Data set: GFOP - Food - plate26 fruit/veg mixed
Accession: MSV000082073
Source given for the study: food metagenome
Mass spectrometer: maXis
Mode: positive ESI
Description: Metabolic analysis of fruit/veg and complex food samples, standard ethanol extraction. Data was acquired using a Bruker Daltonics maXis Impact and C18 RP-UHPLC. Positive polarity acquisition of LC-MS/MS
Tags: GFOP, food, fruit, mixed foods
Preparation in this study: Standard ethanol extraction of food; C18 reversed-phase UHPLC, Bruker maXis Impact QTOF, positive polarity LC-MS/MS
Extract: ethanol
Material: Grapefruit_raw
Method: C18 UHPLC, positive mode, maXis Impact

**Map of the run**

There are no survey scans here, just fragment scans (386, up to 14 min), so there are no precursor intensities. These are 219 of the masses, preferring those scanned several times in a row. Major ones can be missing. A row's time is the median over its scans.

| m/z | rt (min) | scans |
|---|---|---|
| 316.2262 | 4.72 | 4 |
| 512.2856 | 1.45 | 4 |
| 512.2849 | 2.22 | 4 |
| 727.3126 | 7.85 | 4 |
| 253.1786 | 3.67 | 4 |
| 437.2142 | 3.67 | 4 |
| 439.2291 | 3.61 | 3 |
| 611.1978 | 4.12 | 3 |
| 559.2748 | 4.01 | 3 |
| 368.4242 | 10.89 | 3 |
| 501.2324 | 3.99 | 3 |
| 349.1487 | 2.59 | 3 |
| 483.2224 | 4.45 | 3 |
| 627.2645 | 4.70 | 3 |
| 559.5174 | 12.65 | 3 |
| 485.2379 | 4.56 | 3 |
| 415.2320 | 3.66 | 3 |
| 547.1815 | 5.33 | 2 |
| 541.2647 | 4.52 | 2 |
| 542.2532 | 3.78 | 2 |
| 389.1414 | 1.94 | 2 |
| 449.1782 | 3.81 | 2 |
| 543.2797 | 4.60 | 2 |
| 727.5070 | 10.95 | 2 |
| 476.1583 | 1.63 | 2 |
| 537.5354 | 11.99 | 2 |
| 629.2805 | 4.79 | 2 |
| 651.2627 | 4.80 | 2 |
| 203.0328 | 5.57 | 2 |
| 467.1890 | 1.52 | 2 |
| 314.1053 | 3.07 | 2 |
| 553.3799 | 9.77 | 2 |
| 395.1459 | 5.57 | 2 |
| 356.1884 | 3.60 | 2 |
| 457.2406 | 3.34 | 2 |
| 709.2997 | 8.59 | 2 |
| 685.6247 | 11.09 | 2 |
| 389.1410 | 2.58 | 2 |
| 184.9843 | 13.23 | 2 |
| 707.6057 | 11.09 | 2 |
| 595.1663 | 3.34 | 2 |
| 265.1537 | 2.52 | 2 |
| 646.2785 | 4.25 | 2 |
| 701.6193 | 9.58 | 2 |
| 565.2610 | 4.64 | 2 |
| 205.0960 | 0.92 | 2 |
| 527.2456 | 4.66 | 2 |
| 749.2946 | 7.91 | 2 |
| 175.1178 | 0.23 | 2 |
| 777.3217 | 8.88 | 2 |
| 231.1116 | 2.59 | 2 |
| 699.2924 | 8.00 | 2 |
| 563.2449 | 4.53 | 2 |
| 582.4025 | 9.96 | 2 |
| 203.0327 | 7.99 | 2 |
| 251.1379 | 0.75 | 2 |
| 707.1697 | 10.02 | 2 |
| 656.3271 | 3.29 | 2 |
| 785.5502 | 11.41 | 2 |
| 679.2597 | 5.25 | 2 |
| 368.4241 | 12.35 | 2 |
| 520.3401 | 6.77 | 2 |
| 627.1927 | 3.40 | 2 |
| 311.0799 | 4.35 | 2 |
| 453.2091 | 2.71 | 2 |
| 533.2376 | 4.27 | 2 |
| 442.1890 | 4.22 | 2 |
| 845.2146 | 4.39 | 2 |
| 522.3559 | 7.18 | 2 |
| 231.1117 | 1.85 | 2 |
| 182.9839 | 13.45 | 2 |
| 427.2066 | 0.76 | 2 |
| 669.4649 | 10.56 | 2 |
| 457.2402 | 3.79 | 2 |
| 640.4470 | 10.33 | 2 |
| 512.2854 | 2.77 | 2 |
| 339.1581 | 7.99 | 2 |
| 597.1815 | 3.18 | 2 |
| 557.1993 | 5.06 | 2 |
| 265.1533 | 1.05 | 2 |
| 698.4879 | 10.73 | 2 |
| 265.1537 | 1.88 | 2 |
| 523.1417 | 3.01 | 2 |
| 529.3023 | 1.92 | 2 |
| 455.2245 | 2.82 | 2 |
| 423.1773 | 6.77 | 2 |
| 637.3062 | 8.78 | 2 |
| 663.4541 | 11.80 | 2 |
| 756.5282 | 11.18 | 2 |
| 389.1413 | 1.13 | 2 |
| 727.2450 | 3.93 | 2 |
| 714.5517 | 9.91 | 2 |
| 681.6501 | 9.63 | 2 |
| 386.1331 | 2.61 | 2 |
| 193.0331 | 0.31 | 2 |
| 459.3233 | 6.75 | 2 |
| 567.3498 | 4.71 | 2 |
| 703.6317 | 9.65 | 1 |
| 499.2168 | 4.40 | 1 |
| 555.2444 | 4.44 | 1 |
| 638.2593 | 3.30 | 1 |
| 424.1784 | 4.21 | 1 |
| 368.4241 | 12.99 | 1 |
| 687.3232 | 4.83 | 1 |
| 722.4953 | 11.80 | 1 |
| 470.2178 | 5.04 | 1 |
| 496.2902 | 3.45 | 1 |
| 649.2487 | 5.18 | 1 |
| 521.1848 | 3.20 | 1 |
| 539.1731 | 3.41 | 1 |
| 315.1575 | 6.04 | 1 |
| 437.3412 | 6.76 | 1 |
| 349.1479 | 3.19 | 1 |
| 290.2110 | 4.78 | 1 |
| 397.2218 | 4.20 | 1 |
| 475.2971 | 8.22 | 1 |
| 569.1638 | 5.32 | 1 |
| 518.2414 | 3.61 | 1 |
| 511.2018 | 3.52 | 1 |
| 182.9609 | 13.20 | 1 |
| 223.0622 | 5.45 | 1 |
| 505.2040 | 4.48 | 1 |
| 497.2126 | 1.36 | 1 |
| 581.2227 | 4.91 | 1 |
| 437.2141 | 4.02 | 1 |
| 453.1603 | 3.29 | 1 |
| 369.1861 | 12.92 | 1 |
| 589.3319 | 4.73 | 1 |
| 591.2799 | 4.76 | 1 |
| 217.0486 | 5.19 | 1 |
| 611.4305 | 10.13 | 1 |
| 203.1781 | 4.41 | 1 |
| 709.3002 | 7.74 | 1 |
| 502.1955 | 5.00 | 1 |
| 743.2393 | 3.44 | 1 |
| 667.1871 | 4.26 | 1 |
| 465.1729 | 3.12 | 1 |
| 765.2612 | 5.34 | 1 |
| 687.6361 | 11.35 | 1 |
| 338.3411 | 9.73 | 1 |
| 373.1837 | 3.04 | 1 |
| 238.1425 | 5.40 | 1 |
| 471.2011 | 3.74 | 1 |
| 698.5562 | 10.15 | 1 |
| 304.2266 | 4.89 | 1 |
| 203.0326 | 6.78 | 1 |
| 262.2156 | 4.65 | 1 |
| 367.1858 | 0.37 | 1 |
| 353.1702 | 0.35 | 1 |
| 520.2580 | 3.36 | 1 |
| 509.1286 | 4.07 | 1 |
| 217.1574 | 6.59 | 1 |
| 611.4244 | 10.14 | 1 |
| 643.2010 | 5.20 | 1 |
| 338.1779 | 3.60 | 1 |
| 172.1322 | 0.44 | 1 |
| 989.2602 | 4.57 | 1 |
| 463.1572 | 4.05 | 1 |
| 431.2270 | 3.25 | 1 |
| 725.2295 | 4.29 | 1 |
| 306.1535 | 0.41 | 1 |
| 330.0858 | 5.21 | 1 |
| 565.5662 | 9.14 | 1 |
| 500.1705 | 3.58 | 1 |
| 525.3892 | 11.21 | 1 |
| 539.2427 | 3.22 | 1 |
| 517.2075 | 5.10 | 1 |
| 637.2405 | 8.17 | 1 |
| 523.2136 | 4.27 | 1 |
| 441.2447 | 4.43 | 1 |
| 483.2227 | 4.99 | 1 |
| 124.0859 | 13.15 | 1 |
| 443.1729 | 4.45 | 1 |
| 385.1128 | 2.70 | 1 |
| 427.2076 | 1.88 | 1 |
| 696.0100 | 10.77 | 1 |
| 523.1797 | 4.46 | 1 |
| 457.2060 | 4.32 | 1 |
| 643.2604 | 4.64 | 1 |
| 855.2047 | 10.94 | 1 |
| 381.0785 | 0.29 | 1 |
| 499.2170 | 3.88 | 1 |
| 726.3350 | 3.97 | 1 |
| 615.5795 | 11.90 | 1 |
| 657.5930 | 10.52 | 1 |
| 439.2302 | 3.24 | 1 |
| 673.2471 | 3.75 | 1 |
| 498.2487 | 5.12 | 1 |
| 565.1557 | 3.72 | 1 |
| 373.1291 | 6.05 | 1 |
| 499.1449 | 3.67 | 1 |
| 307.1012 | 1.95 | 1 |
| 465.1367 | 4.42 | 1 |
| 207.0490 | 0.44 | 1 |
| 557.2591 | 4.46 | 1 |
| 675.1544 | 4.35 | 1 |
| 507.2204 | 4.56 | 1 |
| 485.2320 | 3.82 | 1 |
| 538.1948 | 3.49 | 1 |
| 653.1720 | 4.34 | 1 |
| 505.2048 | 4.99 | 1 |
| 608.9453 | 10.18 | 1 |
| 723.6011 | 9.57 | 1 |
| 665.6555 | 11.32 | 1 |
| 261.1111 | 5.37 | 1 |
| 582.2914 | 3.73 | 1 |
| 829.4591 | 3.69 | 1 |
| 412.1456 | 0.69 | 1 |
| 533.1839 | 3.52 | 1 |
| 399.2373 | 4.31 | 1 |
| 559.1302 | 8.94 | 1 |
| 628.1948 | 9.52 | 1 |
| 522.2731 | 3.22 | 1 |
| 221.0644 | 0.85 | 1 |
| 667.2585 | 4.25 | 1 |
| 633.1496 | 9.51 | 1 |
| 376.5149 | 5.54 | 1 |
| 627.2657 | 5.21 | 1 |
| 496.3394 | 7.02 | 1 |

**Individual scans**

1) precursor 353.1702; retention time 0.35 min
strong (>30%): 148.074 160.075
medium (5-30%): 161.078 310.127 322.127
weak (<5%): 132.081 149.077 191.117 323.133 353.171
Tentatively CNCCc1c[nH]c2ccc(OC3OC(CO)C(O)C(O)C3O)cc12 or a related isomer (C17H24N2O6, [M+H]+). Confidence 0.64. Likely class: Organooxygen compounds.
Fragment ions:
  m/z 353.171 precursor
  m/z 322.127 C16H20NO6+ (loss of CH5N)
  m/z 310.127 C15H20NO6+ (loss of C2H5N)
  m/z 160.075 C10H10NO+
  m/z 148.074 C9H10NO+

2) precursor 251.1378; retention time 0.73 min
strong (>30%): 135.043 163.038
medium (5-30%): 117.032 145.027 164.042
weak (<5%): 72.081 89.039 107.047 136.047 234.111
Likely Caffeoyl putrescin, NCCCCNC(=O)C=Cc1ccc(O)c(O)c1 (C13H18N2O3, [M+H]+). Confidence 0.88.
Structure candidates for C13H18N2O3 [M+H]+, most likely first:
  Caffeoyl putrescin, NCCCCNC(=O)C=Cc1ccc(O)c(O)c1 88%
  none of these 12%
Fragment ions:
  m/z 163.038 C9H7O3+ caffeoyl acylium
  m/z 135.043 C8H7O2+
  m/z 117.032 C8H5O+

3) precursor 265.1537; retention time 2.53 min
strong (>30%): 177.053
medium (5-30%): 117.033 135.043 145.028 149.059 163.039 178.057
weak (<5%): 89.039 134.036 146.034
Feruloylputrescine, C14H20N2O3, [M+H]+, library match (level 2). SMILES COc1cc(C=CC(=O)NCCCCN)ccc1O A positional isomer or stereoisomer could give the same spectrum.
Fragment ions:
  m/z 177.053 C10H9O3+ feruloyl acylium
  m/z 149.059 C9H9O2+
  m/z 145.028 C9H5O2+
  m/z 117.033 C8H5O+

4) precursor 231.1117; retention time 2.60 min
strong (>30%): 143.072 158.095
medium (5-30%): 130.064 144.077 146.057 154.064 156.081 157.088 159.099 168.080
Neutral formula C13H14N2O2 ([M+H]+); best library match Tetrahydroharman-3-carboxylic acid, SMILES CC1NC(C(=O)O)Cc2c1[nH]c1ccccc21.
Fragment ions:
  m/z 168.080 C12H10N+ (loss of CH5NO2)
  m/z 158.095 C11H12N+ (loss of C2H3NO2)
  m/z 156.081 C11H10N+ (loss of C2H5NO2)
  m/z 154.064 C11H8N+ (loss of C2H7NO2)
  m/z 146.057 C9H8NO+ (loss of C4H7NO)
  m/z 130.064 C9H8N+ indolylmethyl (quinolinium)

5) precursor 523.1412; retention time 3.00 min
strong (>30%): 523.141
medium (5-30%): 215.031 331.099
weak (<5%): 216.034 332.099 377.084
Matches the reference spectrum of 6-methoxy-7-[3,4,5-trihydroxy-6-[(3,4,5-trihydroxy-6-methyloxan-2-yl)oxymethyl]oxan-2-yl]oxychromen-2-one. Formula C22H28O13, ion [M+Na]+, structure COc1cc2ccc(=O)oc2cc1OC1OC(COC2OC(C)C(O)C(O)C2O)C(O)C(O)C1O. Isomers are not excluded.

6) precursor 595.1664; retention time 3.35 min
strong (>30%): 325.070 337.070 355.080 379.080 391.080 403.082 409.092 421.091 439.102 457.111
Neutral formula C27H30O15 ([M+H]+); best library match Vicenin 2, SMILES O=c1cc(-c2ccc(O)cc2)oc2c(C3OC(CO)C(O)C(O)C3O)c(O)c(C3OC(CO)C(O)C(O)C3O)c(O)c12. Alternative with the same formula: 5,7-dihydroxy-3-(4-hydroxyphenyl)-6,8-bis[3,4,5-trihydroxy-6-(hydroxymethyl)oxan-2-yl]chromen-4-one (O=c1c(-c2ccc(O)cc2)coc2c(C3OC(CO)C(O)C(O)C3O)c(O)c(C3OC(CO)C(O)C(O)C3O)c(O)c12).
Fragment ions:
  m/z 439.102 C16H23O14+
  m/z 421.091 C16H21O13+
  m/z 409.092 C15H21O13+
  m/z 403.082 C16H19O12+
  m/z 379.080 C14H19O12+
  m/z 355.080 C19H15O7+
  m/z 337.070 C19H13O6+
  m/z 325.070 C18H13O6+

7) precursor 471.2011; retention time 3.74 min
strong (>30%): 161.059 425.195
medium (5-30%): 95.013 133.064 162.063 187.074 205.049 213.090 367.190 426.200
Level 3: C26H30O8 | [M+H]+ | Limonin or isomer | C12CCC3(C)C(c4ccoc4)OC(=O)C4OC43C1(C)C(=O)CC1C(C)(C)OC3CC(=O)OCC312.
Fragment ions:
  m/z 425.195 C25H29O6+ (loss of CH2O2)
  m/z 367.190 C23H27O4+
  m/z 213.090 C14H13O2+
  m/z 205.049 C11H9O4+
  m/z 187.074 C12H11O2+
  m/z 161.059 C10H9O2+
  m/z 133.064 C9H9O+
  m/z 95.013 C5H3O2+

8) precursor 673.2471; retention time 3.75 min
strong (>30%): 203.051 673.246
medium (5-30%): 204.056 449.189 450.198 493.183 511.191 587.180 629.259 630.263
Tentatively CC1(C)OC2CC(=O)OCC23C1CC(=O)C1(C)C3CCC(C)(C(OC2OC(CO)C(O)C(O)C2O)c2ccoc2)C12OC2C(=O)O or a related isomer (C32H42O14, [M+Na]+). Confidence 0.55.
Fragment ions:
  m/z 673.246 precursor
  m/z 629.259 C31H42NaO12+ (loss of CO2)
  m/z 511.191 C26H32NaO9+
  m/z 203.051 C6H12NaO6+

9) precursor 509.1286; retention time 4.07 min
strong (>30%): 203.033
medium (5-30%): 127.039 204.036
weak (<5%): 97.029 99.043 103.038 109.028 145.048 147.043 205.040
Tentatively CC(O)(CC(=O)O)CC(=O)OCC1OC(Oc2c3ccoc3cc3oc(=O)ccc23)C(O)C(O)C1O or a related isomer (C23H24O13, [M+H]+). Confidence 0.70.
Fragment ions:
  m/z 203.033 C11H7O4+
  m/z 127.039 C6H7O3+

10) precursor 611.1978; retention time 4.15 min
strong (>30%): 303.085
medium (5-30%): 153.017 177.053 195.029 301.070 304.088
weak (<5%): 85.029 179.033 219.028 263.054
Tentatively Hesperidin, COc1ccc(C2CC(=O)c3c(O)cc(OC4OC(COC5OC(C)C(O)C(O)C5O)C(O)C(O)C4O)cc3O2)cc1O or a related isomer (C28H34O15, [M+H]+). Confidence 0.52.
Fragment ions:
  m/z 303.085 C16H15O6+
  m/z 301.070 C16H13O6+
  m/z 263.054 C13H11O6+
  m/z 195.029 C9H7O5+
  m/z 177.053 C10H9O3+
  m/z 153.017 C7H5O4+
  m/z 85.029 C4H5O2+

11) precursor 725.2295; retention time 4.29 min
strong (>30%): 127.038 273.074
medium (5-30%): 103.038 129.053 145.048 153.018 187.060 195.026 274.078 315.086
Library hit: Melitidin; C33H40O18; [M+H]+; CC1OC(OC2C(Oc3cc(O)c4c(c3)OC(c3ccc(O)cc3)CC4=O)OC(COC(=O)CC(C)(O)CC(=O)O)C(O)C2O)C(O)C(O)C1O. Regioisomers cannot be ruled out by MS2.
Fragment ions:
  m/z 315.086 C17H15O6+
  m/z 273.074 C15H13O5+
  m/z 195.026 C9H7O5+
  m/z 187.060 C8H11O5+
  m/z 153.018 C7H5O4+
  m/z 145.048 C6H9O4+
  m/z 129.053 C6H9O3+
  m/z 127.038 C6H7O3+
  m/z 103.038 C4H7O3+

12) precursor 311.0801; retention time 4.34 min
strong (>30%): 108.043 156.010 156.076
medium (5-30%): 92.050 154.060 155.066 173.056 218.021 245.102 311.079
Likely Sulfadimethoxine, COc1cc(NS(=O)(=O)c2ccc(N)cc2)nc(OC)n1 (C12H14N4O4S, [M+H]+). Confidence 0.79.
Structure candidates for C12H14N4O4S [M+H]+, most likely first:
  Sulfadimethoxine, COc1cc(NS(=O)(=O)c2ccc(N)cc2)nc(OC)n1 79%
  sulphamoprine, COc1cc(OC)nc(NS(=O)(=O)c2ccc(N)cc2)n1 9%
  Sulfadoxine, COc1ncnc(NS(=O)(=O)c2ccc(N)cc2)c1OC 5%
  none of these 7%
Fragment ions:
  m/z 311.079 precursor
  m/z 245.102 C12H13N4O2+ (loss of H2O2S)
  m/z 173.056 C6H9N2O4+
  m/z 156.076 C6H10N3O2+
  m/z 156.010 C6H6NO2S+
  m/z 154.060 C6H8N3O2+
  m/z 108.043 C6H6NO+
  m/z 92.050 C6H6N+

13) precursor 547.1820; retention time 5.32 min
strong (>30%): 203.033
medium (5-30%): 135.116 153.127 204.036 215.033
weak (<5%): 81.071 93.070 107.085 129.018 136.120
Tentatively CC(=CCOc1c2ccoc2cc2oc(=O)ccc12)CCC(OC(=O)CC(O)(CC(=O)O)C(=O)O)C(C)(C)O (C27H30O12, [M+H]+). Confidence 0.65.
Structure candidates for C27H30O12 [M+H]+, most likely first:
  CC(=CCOc1c2ccoc2cc2oc(=O)ccc12)CCC(OC(=O)CC(O)(CC(=O)O)C(=O)O)C(C)(C)O 65%
  none of these 35%
Fragment ions:
  m/z 215.033 C12H7O4+
  m/z 203.033 C11H7O4+
  m/z 153.127 C10H17O+
  m/z 135.116 C10H15+
  m/z 107.085 C8H11+

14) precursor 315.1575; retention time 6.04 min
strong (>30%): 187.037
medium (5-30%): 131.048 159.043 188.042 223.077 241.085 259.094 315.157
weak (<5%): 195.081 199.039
[M+H]+ of 2-(2-hydroxypropan-2-yl)-9-(3-methylbut-2-enyl)-2,3-dihydrofuro[3,2-g]chromen-7-one (C19H22O4); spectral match. CC(C)(O)C1Cc2cc3ccc(=O)oc3c(CC=C(C)C)c2O1 A positional isomer or stereoisomer could give the same spectrum.
Fragment ions:
  m/z 315.157 precursor
  m/z 259.094 C15H15O4+ (loss of C4H8)
  m/z 241.085 C15H13O3+ (loss of C4H10O)
  m/z 199.039 C12H7O3+
  m/z 195.081 C14H11O+
  m/z 187.037 C11H7O3+
  m/z 159.043 C10H7O2+
  m/z 131.048 C9H7O+

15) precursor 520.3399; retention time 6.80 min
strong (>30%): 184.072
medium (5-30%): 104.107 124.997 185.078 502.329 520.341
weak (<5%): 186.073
Level 3: LPC 18:2 | C26H50NO7P | [M+H]+. The chain is known only by its carbons and double bonds.
Fragment ions:
  m/z 520.341 precursor
  m/z 502.329 C26H49NO6P+ (loss of H2O)
  m/z 104.107 C5H14NO+

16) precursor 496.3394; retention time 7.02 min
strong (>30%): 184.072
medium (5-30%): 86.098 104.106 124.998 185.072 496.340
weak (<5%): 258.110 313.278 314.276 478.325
Fragments are those of a lysophosphatidylcholine. Mass fits LPC 16:0, C24H50NO7P, as [M+H]+. The spectrum gives chain length, not branching or attachment site.
Fragment ions:
  m/z 496.340 precursor
  m/z 478.325 C24H49NO6P+ (loss of H2O)
  m/z 184.072 C5H15NO4P+
  m/z 124.998 C2H6O4P+
  m/z 104.106 C5H14NO+
  m/z 86.098 C5H12N+

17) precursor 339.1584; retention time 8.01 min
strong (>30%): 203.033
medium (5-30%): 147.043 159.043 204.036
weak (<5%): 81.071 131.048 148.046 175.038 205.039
Likely Bergamottin, CC(C)=CCCC(C)=CCOc1c2ccoc2cc2oc(=O)ccc12 (C21H22O4, [M+H]+). Confidence 0.72.
Structure candidates for C21H22O4 [M+H]+, most likely first:
  Bergamottin, CC(C)=CCCC(C)=CCOc1c2ccoc2cc2oc(=O)ccc12 72%
  none of these 28%
Fragment ions:
  m/z 203.033 C11H7O4+
  m/z 159.043 C10H7O2+
  m/z 147.043 C9H7O2+

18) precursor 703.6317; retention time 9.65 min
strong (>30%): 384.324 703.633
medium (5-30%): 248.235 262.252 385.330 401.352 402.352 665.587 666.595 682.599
Tentatively CCCCCCCCC=CCCCCCCCC(=O)OCC(CN1CCN(C)CC1)OC(=O)CCCCCCCC=CCCCCCCCC or a related isomer (C44H82N2O4, [M+H]+). This scan alone may not settle the call. Confidence 0.65.
Fragment ions:
  m/z 703.633 precursor
  m/z 402.352 C23H48NO4+
  m/z 401.352 C26H45N2O+
  m/z 384.324 C26H42NO+
  m/z 262.252 C18H32N+
  m/z 248.235 C17H30N+

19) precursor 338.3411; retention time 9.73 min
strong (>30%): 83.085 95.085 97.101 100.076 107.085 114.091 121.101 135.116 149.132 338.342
[M+H]+ of FA 22:1 amide, C22H43NO; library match, given at the level the spectrum supports.
Fragment ions:
  m/z 338.342 precursor
  m/z 149.132 C11H17+
  m/z 135.116 C10H15+
  m/z 121.101 C9H13+
  m/z 114.091 C6H12NO+
  m/z 107.085 C8H11+
  m/z 100.076 C5H10NO+
  m/z 97.101 C7H13+
  m/z 95.085 C7H11+
  m/z 83.085 C6H11+

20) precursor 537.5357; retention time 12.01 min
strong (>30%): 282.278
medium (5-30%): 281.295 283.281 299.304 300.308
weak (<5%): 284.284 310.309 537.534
Tentatively N-[2-(hexadecanoylamino)ethyl]hexadecanamide, CCCCCCCCCCCCCCCC(=O)NCCNC(=O)CCCCCCCCCCCCCCC or a related isomer (C34H68N2O2, [M+H]+). Confidence 0.68.
Fragment ions:
  m/z 537.534 precursor
  m/z 299.304 C18H39N2O+
  m/z 282.278 C18H36NO+
  m/z 281.295 C18H37N2+

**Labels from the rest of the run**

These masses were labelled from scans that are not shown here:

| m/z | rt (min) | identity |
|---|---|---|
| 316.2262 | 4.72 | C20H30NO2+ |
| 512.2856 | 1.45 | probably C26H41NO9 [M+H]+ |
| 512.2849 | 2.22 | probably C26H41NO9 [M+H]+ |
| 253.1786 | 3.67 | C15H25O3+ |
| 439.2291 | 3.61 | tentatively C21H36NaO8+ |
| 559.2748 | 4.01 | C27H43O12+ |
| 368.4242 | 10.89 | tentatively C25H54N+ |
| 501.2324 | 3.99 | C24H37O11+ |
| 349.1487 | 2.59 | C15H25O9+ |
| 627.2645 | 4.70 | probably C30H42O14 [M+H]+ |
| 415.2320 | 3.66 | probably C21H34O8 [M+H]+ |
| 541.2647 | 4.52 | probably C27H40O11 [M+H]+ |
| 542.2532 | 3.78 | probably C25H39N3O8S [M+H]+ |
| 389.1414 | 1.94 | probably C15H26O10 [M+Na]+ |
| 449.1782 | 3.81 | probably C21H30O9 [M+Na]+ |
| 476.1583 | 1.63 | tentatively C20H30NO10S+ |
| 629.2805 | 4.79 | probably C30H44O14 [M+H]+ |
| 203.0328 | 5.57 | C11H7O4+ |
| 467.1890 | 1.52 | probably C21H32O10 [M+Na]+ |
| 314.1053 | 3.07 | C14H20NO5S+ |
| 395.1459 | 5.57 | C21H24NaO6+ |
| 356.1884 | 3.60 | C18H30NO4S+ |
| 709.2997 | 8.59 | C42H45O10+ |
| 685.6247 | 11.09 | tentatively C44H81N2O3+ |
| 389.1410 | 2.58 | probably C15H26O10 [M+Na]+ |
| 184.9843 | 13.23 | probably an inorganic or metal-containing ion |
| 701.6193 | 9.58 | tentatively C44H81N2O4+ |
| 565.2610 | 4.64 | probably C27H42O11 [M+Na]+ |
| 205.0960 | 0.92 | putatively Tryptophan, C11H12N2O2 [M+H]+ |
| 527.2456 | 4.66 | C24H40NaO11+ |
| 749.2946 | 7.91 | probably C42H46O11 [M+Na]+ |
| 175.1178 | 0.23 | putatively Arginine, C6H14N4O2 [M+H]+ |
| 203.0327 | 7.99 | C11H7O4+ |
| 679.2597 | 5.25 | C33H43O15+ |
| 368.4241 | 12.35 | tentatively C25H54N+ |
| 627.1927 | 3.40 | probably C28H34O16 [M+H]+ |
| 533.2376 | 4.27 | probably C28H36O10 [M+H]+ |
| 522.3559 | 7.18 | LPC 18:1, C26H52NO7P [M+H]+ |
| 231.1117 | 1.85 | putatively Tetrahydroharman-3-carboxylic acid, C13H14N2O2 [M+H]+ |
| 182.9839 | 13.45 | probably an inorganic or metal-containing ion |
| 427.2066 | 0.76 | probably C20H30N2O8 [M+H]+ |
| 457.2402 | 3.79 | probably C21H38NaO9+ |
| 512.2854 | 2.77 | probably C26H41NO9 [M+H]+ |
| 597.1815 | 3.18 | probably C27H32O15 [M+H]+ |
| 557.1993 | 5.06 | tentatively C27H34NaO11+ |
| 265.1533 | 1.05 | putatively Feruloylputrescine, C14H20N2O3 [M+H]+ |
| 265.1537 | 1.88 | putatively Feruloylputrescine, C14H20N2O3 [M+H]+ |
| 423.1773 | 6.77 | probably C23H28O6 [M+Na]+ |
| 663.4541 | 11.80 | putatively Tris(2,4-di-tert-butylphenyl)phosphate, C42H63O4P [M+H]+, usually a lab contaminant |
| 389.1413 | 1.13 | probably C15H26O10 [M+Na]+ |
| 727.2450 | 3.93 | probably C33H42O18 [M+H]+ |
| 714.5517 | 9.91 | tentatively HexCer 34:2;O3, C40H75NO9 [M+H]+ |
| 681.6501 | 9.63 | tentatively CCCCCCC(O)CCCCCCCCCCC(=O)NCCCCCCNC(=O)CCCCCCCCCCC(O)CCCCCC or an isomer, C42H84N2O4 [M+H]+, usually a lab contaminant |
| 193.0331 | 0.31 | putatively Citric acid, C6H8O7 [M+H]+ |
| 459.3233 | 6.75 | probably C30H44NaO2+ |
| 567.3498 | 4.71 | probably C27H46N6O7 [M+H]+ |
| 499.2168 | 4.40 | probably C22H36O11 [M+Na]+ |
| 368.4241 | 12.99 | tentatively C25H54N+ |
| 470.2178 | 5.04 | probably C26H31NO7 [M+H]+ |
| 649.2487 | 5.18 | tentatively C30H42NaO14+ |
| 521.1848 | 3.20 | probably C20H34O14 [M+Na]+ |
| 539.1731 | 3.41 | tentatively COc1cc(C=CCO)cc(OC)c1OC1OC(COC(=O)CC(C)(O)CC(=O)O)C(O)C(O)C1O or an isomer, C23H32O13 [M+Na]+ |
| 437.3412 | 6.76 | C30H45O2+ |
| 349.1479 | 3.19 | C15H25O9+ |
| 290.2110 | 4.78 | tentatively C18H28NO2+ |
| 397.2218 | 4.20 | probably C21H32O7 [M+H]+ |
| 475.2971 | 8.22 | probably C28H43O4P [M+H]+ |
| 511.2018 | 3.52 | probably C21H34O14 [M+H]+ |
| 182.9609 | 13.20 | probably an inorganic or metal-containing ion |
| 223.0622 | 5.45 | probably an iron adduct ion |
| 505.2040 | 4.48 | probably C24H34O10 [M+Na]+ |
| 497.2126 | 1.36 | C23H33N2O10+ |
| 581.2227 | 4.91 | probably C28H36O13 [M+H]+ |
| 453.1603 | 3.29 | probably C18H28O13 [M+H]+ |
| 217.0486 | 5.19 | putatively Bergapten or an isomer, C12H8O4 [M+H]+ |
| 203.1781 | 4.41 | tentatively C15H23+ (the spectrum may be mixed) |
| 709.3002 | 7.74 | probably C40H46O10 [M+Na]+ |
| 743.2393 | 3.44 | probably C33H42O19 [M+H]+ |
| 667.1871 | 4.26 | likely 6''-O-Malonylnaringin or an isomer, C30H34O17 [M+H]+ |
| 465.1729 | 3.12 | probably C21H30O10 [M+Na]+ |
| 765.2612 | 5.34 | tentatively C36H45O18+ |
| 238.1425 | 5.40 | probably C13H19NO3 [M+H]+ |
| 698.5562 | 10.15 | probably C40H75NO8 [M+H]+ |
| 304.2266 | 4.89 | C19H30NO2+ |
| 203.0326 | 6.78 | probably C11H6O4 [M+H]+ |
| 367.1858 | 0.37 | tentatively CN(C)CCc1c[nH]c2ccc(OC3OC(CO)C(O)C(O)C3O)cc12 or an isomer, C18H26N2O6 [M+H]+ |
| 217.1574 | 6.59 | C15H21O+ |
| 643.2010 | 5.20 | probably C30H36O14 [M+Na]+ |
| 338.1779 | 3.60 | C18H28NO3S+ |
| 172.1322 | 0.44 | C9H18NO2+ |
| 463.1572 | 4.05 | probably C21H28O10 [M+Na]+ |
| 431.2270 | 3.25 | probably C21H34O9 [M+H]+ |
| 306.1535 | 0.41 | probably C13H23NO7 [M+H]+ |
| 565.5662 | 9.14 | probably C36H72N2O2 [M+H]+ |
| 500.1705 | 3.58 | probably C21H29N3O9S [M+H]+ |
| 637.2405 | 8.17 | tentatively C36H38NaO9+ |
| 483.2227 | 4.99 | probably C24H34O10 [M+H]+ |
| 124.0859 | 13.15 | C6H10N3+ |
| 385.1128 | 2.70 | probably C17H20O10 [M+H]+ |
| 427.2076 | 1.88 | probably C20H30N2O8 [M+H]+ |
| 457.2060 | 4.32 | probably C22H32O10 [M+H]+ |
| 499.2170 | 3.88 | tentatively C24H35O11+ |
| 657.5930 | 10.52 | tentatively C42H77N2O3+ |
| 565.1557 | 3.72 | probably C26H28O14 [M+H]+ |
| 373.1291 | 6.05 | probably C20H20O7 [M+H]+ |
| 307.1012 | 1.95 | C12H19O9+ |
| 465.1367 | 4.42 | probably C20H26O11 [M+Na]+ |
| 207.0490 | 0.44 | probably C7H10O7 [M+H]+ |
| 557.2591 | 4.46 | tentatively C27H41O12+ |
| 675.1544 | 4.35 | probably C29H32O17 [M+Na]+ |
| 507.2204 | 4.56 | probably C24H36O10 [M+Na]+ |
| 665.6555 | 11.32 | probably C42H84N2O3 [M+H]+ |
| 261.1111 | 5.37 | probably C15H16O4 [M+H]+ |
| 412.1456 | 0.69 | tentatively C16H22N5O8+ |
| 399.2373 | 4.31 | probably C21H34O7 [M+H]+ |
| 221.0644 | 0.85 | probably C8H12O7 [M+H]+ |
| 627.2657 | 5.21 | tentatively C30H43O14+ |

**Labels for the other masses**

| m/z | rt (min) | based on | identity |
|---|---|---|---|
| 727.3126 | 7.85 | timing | probably [M+H]+ of the molecule that gives 749.2946 (C42H46O11) |
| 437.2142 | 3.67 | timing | probably [M+Na]+ of the molecule that gives 415.2320 (C21H34O8) |
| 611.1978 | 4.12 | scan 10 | tentatively Hesperidin or an isomer, C28H34O15 [M+H]+ |
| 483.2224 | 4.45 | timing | probably [M+H]+ of the molecule that gives 505.2040 (C24H34O10) |
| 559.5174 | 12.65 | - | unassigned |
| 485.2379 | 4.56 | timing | probably [M+H]+ of the molecule that gives 507.2204 (C24H36O10) |
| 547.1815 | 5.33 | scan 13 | tentatively CC(=CCOc1c2ccoc2cc2oc(=O)ccc12)CCC(OC(=O)CC(O)(CC(=O)O)C(=O)O)C(C)(C)O, C27H30O12 [M+H]+ |
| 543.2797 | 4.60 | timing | probably [M+H]+ of the molecule that gives 565.2610 (C27H42O11) |
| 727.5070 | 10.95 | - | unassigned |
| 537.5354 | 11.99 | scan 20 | tentatively N-[2-(hexadecanoylamino)ethyl]hexadecanamide or an isomer, C34H68N2O2 [M+H]+, usually a lab contaminant |
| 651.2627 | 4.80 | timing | probably [M+Na]+ of the molecule that gives 629.2805 (C30H44O14) |
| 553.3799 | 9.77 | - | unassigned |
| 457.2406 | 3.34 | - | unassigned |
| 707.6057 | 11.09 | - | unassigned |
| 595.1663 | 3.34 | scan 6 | putatively Vicenin 2 or an isomer, C27H30O15 [M+H]+ |
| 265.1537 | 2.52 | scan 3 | putatively Feruloylputrescine, C14H20N2O3 [M+H]+ |
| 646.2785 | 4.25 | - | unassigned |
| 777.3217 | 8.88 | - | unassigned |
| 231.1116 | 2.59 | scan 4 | putatively Tetrahydroharman-3-carboxylic acid, C13H14N2O2 [M+H]+ |
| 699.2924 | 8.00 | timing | probably [2M+Na]+ of the molecule that gives 339.1581 (likely Bergamottin) |
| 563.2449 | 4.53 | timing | probably [M+Na]+ of the molecule that gives 541.2647 (C27H40O11) |
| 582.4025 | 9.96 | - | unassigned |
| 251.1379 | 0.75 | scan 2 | likely Caffeoyl putrescin, C13H18N2O3 [M+H]+ |
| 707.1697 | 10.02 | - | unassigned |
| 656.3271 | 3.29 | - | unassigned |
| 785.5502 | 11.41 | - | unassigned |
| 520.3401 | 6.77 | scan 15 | LPC 18:2, C26H50NO7P [M+H]+ |
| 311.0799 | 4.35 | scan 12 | likely Sulfadimethoxine, C12H14N4O4S [M+H]+, often an added standard |
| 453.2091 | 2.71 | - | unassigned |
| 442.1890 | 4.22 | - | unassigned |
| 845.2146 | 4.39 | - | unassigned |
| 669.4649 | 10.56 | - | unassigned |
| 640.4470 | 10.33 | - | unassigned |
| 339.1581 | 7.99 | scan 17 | likely Bergamottin, C21H22O4 [M+H]+ |
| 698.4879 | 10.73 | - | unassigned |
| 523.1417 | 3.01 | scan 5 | putatively 6-methoxy-7-[3,4,5-trihydroxy-6-[(3,4,5-trihydroxy-6-methyloxan-2-yl)oxymethyl]oxan-2-yl]oxychromen-2-one or an isomer, C22H28O13 [M+Na]+ |
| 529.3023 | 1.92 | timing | probably [2M+H]+ of the molecule that gives 265.1537 (putatively Feruloylputrescine) |
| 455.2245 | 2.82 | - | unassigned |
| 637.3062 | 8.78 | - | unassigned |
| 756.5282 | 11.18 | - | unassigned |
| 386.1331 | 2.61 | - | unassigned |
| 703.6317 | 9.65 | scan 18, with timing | tentatively CCCCCCCCC=CCCCCCCCC(=O)OCC(CN1CCN(C)CC1)OC(=O)CCCCCCCC=CCCCCCCCC or an isomer, C44H82N2O4 [M+H]+, though it may just be [M+Na]+ of the molecule that gives 681.6501 (C42H84N2O4), usually a lab contaminant |
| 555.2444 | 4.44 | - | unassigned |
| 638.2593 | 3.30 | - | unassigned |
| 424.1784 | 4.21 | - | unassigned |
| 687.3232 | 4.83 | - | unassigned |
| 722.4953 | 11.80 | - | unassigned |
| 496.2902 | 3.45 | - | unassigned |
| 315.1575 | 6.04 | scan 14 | putatively 2-(2-hydroxypropan-2-yl)-9-(3-methylbut-2-enyl)-2,3-dihydrofuro[3,2-g]chromen-7-one, C19H22O4 [M+H]+ |
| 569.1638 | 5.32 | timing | probably [M+Na]+ of the molecule that gives 547.1815 (C27H30O12) |
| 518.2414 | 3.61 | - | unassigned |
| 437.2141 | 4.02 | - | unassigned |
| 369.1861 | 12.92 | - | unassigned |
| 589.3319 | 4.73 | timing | probably [M+Na]+ of the molecule that gives 567.3498 (C27H46N6O7) |
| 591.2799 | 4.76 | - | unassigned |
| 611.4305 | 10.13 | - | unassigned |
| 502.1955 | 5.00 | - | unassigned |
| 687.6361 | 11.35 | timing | probably [M+Na]+ of the molecule that gives 665.6555 (C42H84N2O3) |
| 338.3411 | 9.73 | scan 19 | putatively FA 22:1 amide, C22H43NO [M+H]+, usually a lab contaminant |
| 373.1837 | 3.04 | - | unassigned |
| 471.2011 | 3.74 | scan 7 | tentatively Limonin or an isomer, C26H30O8 [M+H]+ |
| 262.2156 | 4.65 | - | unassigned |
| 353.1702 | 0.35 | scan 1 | tentatively CNCCc1c[nH]c2ccc(OC3OC(CO)C(O)C(O)C3O)cc12 or an isomer, C17H24N2O6 [M+H]+ |
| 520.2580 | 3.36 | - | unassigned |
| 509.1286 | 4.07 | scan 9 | tentatively CC(O)(CC(=O)O)CC(=O)OCC1OC(Oc2c3ccoc3cc3oc(=O)ccc23)C(O)C(O)C1O or an isomer, C23H24O13 [M+H]+ |
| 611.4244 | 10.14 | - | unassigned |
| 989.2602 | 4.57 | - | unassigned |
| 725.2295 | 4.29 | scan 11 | putatively Melitidin or an isomer, C33H40O18 [M+H]+ |
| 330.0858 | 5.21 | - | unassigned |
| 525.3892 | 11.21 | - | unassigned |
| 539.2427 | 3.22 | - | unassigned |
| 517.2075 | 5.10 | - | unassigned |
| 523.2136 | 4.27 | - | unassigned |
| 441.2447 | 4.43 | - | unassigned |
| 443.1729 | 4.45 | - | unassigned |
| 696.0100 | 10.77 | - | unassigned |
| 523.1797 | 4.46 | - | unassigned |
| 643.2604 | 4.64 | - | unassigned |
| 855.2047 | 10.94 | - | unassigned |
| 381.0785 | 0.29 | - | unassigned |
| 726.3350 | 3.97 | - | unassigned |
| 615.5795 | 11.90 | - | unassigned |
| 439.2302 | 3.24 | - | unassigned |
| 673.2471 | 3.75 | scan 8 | tentatively CC1(C)OC2CC(=O)OCC23C1CC(=O)C1(C)C3CCC(C)(C(OC2OC(CO)C(O)C(O)C2O)c2ccoc2)C12OC2C(=O)O or an isomer, C32H42O14 [M+Na]+ |
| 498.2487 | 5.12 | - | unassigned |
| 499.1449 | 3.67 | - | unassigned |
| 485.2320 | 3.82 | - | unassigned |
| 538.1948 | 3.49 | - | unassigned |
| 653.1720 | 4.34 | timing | probably [M+H]+ of the molecule that gives 675.1544 (C29H32O17) |
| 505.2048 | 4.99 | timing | probably [M+Na]+ of the molecule that gives 483.2227 (C24H34O10) |
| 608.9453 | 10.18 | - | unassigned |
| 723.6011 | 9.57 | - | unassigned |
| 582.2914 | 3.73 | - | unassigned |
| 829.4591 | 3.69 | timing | probably [2M+H]+ of the molecule that gives 415.2320 (C21H34O8) |
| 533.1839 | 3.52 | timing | probably [M+Na]+ of the molecule that gives 511.2018 (C21H34O14) |
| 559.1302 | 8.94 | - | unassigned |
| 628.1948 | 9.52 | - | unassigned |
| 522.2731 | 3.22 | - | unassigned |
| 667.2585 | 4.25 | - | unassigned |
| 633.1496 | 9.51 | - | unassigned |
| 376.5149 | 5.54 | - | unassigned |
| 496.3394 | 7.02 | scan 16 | LPC 16:0, C24H50NO7P [M+H]+ |

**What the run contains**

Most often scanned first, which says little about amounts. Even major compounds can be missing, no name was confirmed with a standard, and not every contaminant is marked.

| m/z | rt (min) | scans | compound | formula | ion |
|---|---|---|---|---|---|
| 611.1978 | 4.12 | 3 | tentatively Hesperidin or an isomer | C28H34O15 | [M+H]+ |
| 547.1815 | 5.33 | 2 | tentatively CC(=CCOc1c2ccoc2cc2oc(=O)ccc12)CCC(OC(=O)CC(O)(CC(=O)O)C(=O)O)C(C)(C)O | C27H30O12 | [M+H]+ |
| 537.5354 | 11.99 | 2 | tentatively N-[2-(hexadecanoylamino)ethyl]hexadecanamide or an isomer, usually a lab contaminant | C34H68N2O2 | [M+H]+ |
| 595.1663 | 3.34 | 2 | putatively Vicenin 2 or an isomer | C27H30O15 | [M+H]+ |
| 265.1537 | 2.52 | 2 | putatively Feruloylputrescine | C14H20N2O3 | [M+H]+ |
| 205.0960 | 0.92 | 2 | putatively Tryptophan | C11H12N2O2 | [M+H]+ |
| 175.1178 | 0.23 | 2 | putatively Arginine | C6H14N4O2 | [M+H]+ |
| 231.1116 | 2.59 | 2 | putatively Tetrahydroharman-3-carboxylic acid | C13H14N2O2 | [M+H]+ |
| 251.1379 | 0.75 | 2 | likely Caffeoyl putrescin | C13H18N2O3 | [M+H]+ |
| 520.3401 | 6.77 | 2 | LPC 18:2 | C26H50NO7P | [M+H]+ |
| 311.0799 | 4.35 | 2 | likely Sulfadimethoxine, often an added standard | C12H14N4O4S | [M+H]+ |
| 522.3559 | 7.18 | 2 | LPC 18:1 | C26H52NO7P | [M+H]+ |
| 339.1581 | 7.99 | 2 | likely Bergamottin | C21H22O4 | [M+H]+ |
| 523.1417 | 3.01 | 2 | putatively 6-methoxy-7-[3,4,5-trihydroxy-6-[(3,4,5-trihydroxy-6-methyloxan-2-yl)oxymethyl]oxan-2-yl]oxychromen-2-one or an isomer | C22H28O13 | [M+Na]+ |
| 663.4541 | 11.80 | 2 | putatively Tris(2,4-di-tert-butylphenyl)phosphate, usually a lab contaminant | C42H63O4P | [M+H]+ |
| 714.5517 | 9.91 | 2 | tentatively HexCer 34:2;O3 | C40H75NO9 | [M+H]+ |
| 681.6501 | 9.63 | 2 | tentatively CCCCCCC(O)CCCCCCCCCCC(=O)NCCCCCCNC(=O)CCCCCCCCCCC(O)CCCCCC or an isomer, usually a lab contaminant | C42H84N2O4 | [M+H]+ |
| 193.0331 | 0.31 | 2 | putatively Citric acid | C6H8O7 | [M+H]+ |
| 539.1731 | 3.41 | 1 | tentatively COc1cc(C=CCO)cc(OC)c1OC1OC(COC(=O)CC(C)(O)CC(=O)O)C(O)C(O)C1O or an isomer | C23H32O13 | [M+Na]+ |
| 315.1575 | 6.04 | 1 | putatively 2-(2-hydroxypropan-2-yl)-9-(3-methylbut-2-enyl)-2,3-dihydrofuro[3,2-g]chromen-7-one | C19H22O4 | [M+H]+ |
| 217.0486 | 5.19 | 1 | putatively Bergapten or an isomer | C12H8O4 | [M+H]+ |
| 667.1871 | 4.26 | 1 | likely 6''-O-Malonylnaringin or an isomer | C30H34O17 | [M+H]+ |
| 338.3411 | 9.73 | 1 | putatively FA 22:1 amide, usually a lab contaminant | C22H43NO | [M+H]+ |
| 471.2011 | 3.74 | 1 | tentatively Limonin or an isomer | C26H30O8 | [M+H]+ |
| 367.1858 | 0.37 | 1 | tentatively CN(C)CCc1c[nH]c2ccc(OC3OC(CO)C(O)C(O)C3O)cc12 or an isomer | C18H26N2O6 | [M+H]+ |
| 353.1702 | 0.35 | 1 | tentatively CNCCc1c[nH]c2ccc(OC3OC(CO)C(O)C(O)C3O)cc12 or an isomer | C17H24N2O6 | [M+H]+ |
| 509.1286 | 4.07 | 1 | tentatively CC(O)(CC(=O)O)CC(=O)OCC1OC(Oc2c3ccoc3cc3oc(=O)ccc23)C(O)C(O)C1O or an isomer | C23H24O13 | [M+H]+ |
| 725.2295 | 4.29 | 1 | putatively Melitidin or an isomer | C33H40O18 | [M+H]+ |
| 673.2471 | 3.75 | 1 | tentatively CC1(C)OC2CC(=O)OCC23C1CC(=O)C1(C)C3CCC(C)(C(OC2OC(CO)C(O)C(O)C2O)c2ccoc2)C12OC2C(=O)O or an isomer | C32H42O14 | [M+Na]+ |
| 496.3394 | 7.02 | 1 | LPC 16:0 | C24H50NO7P | [M+H]+ |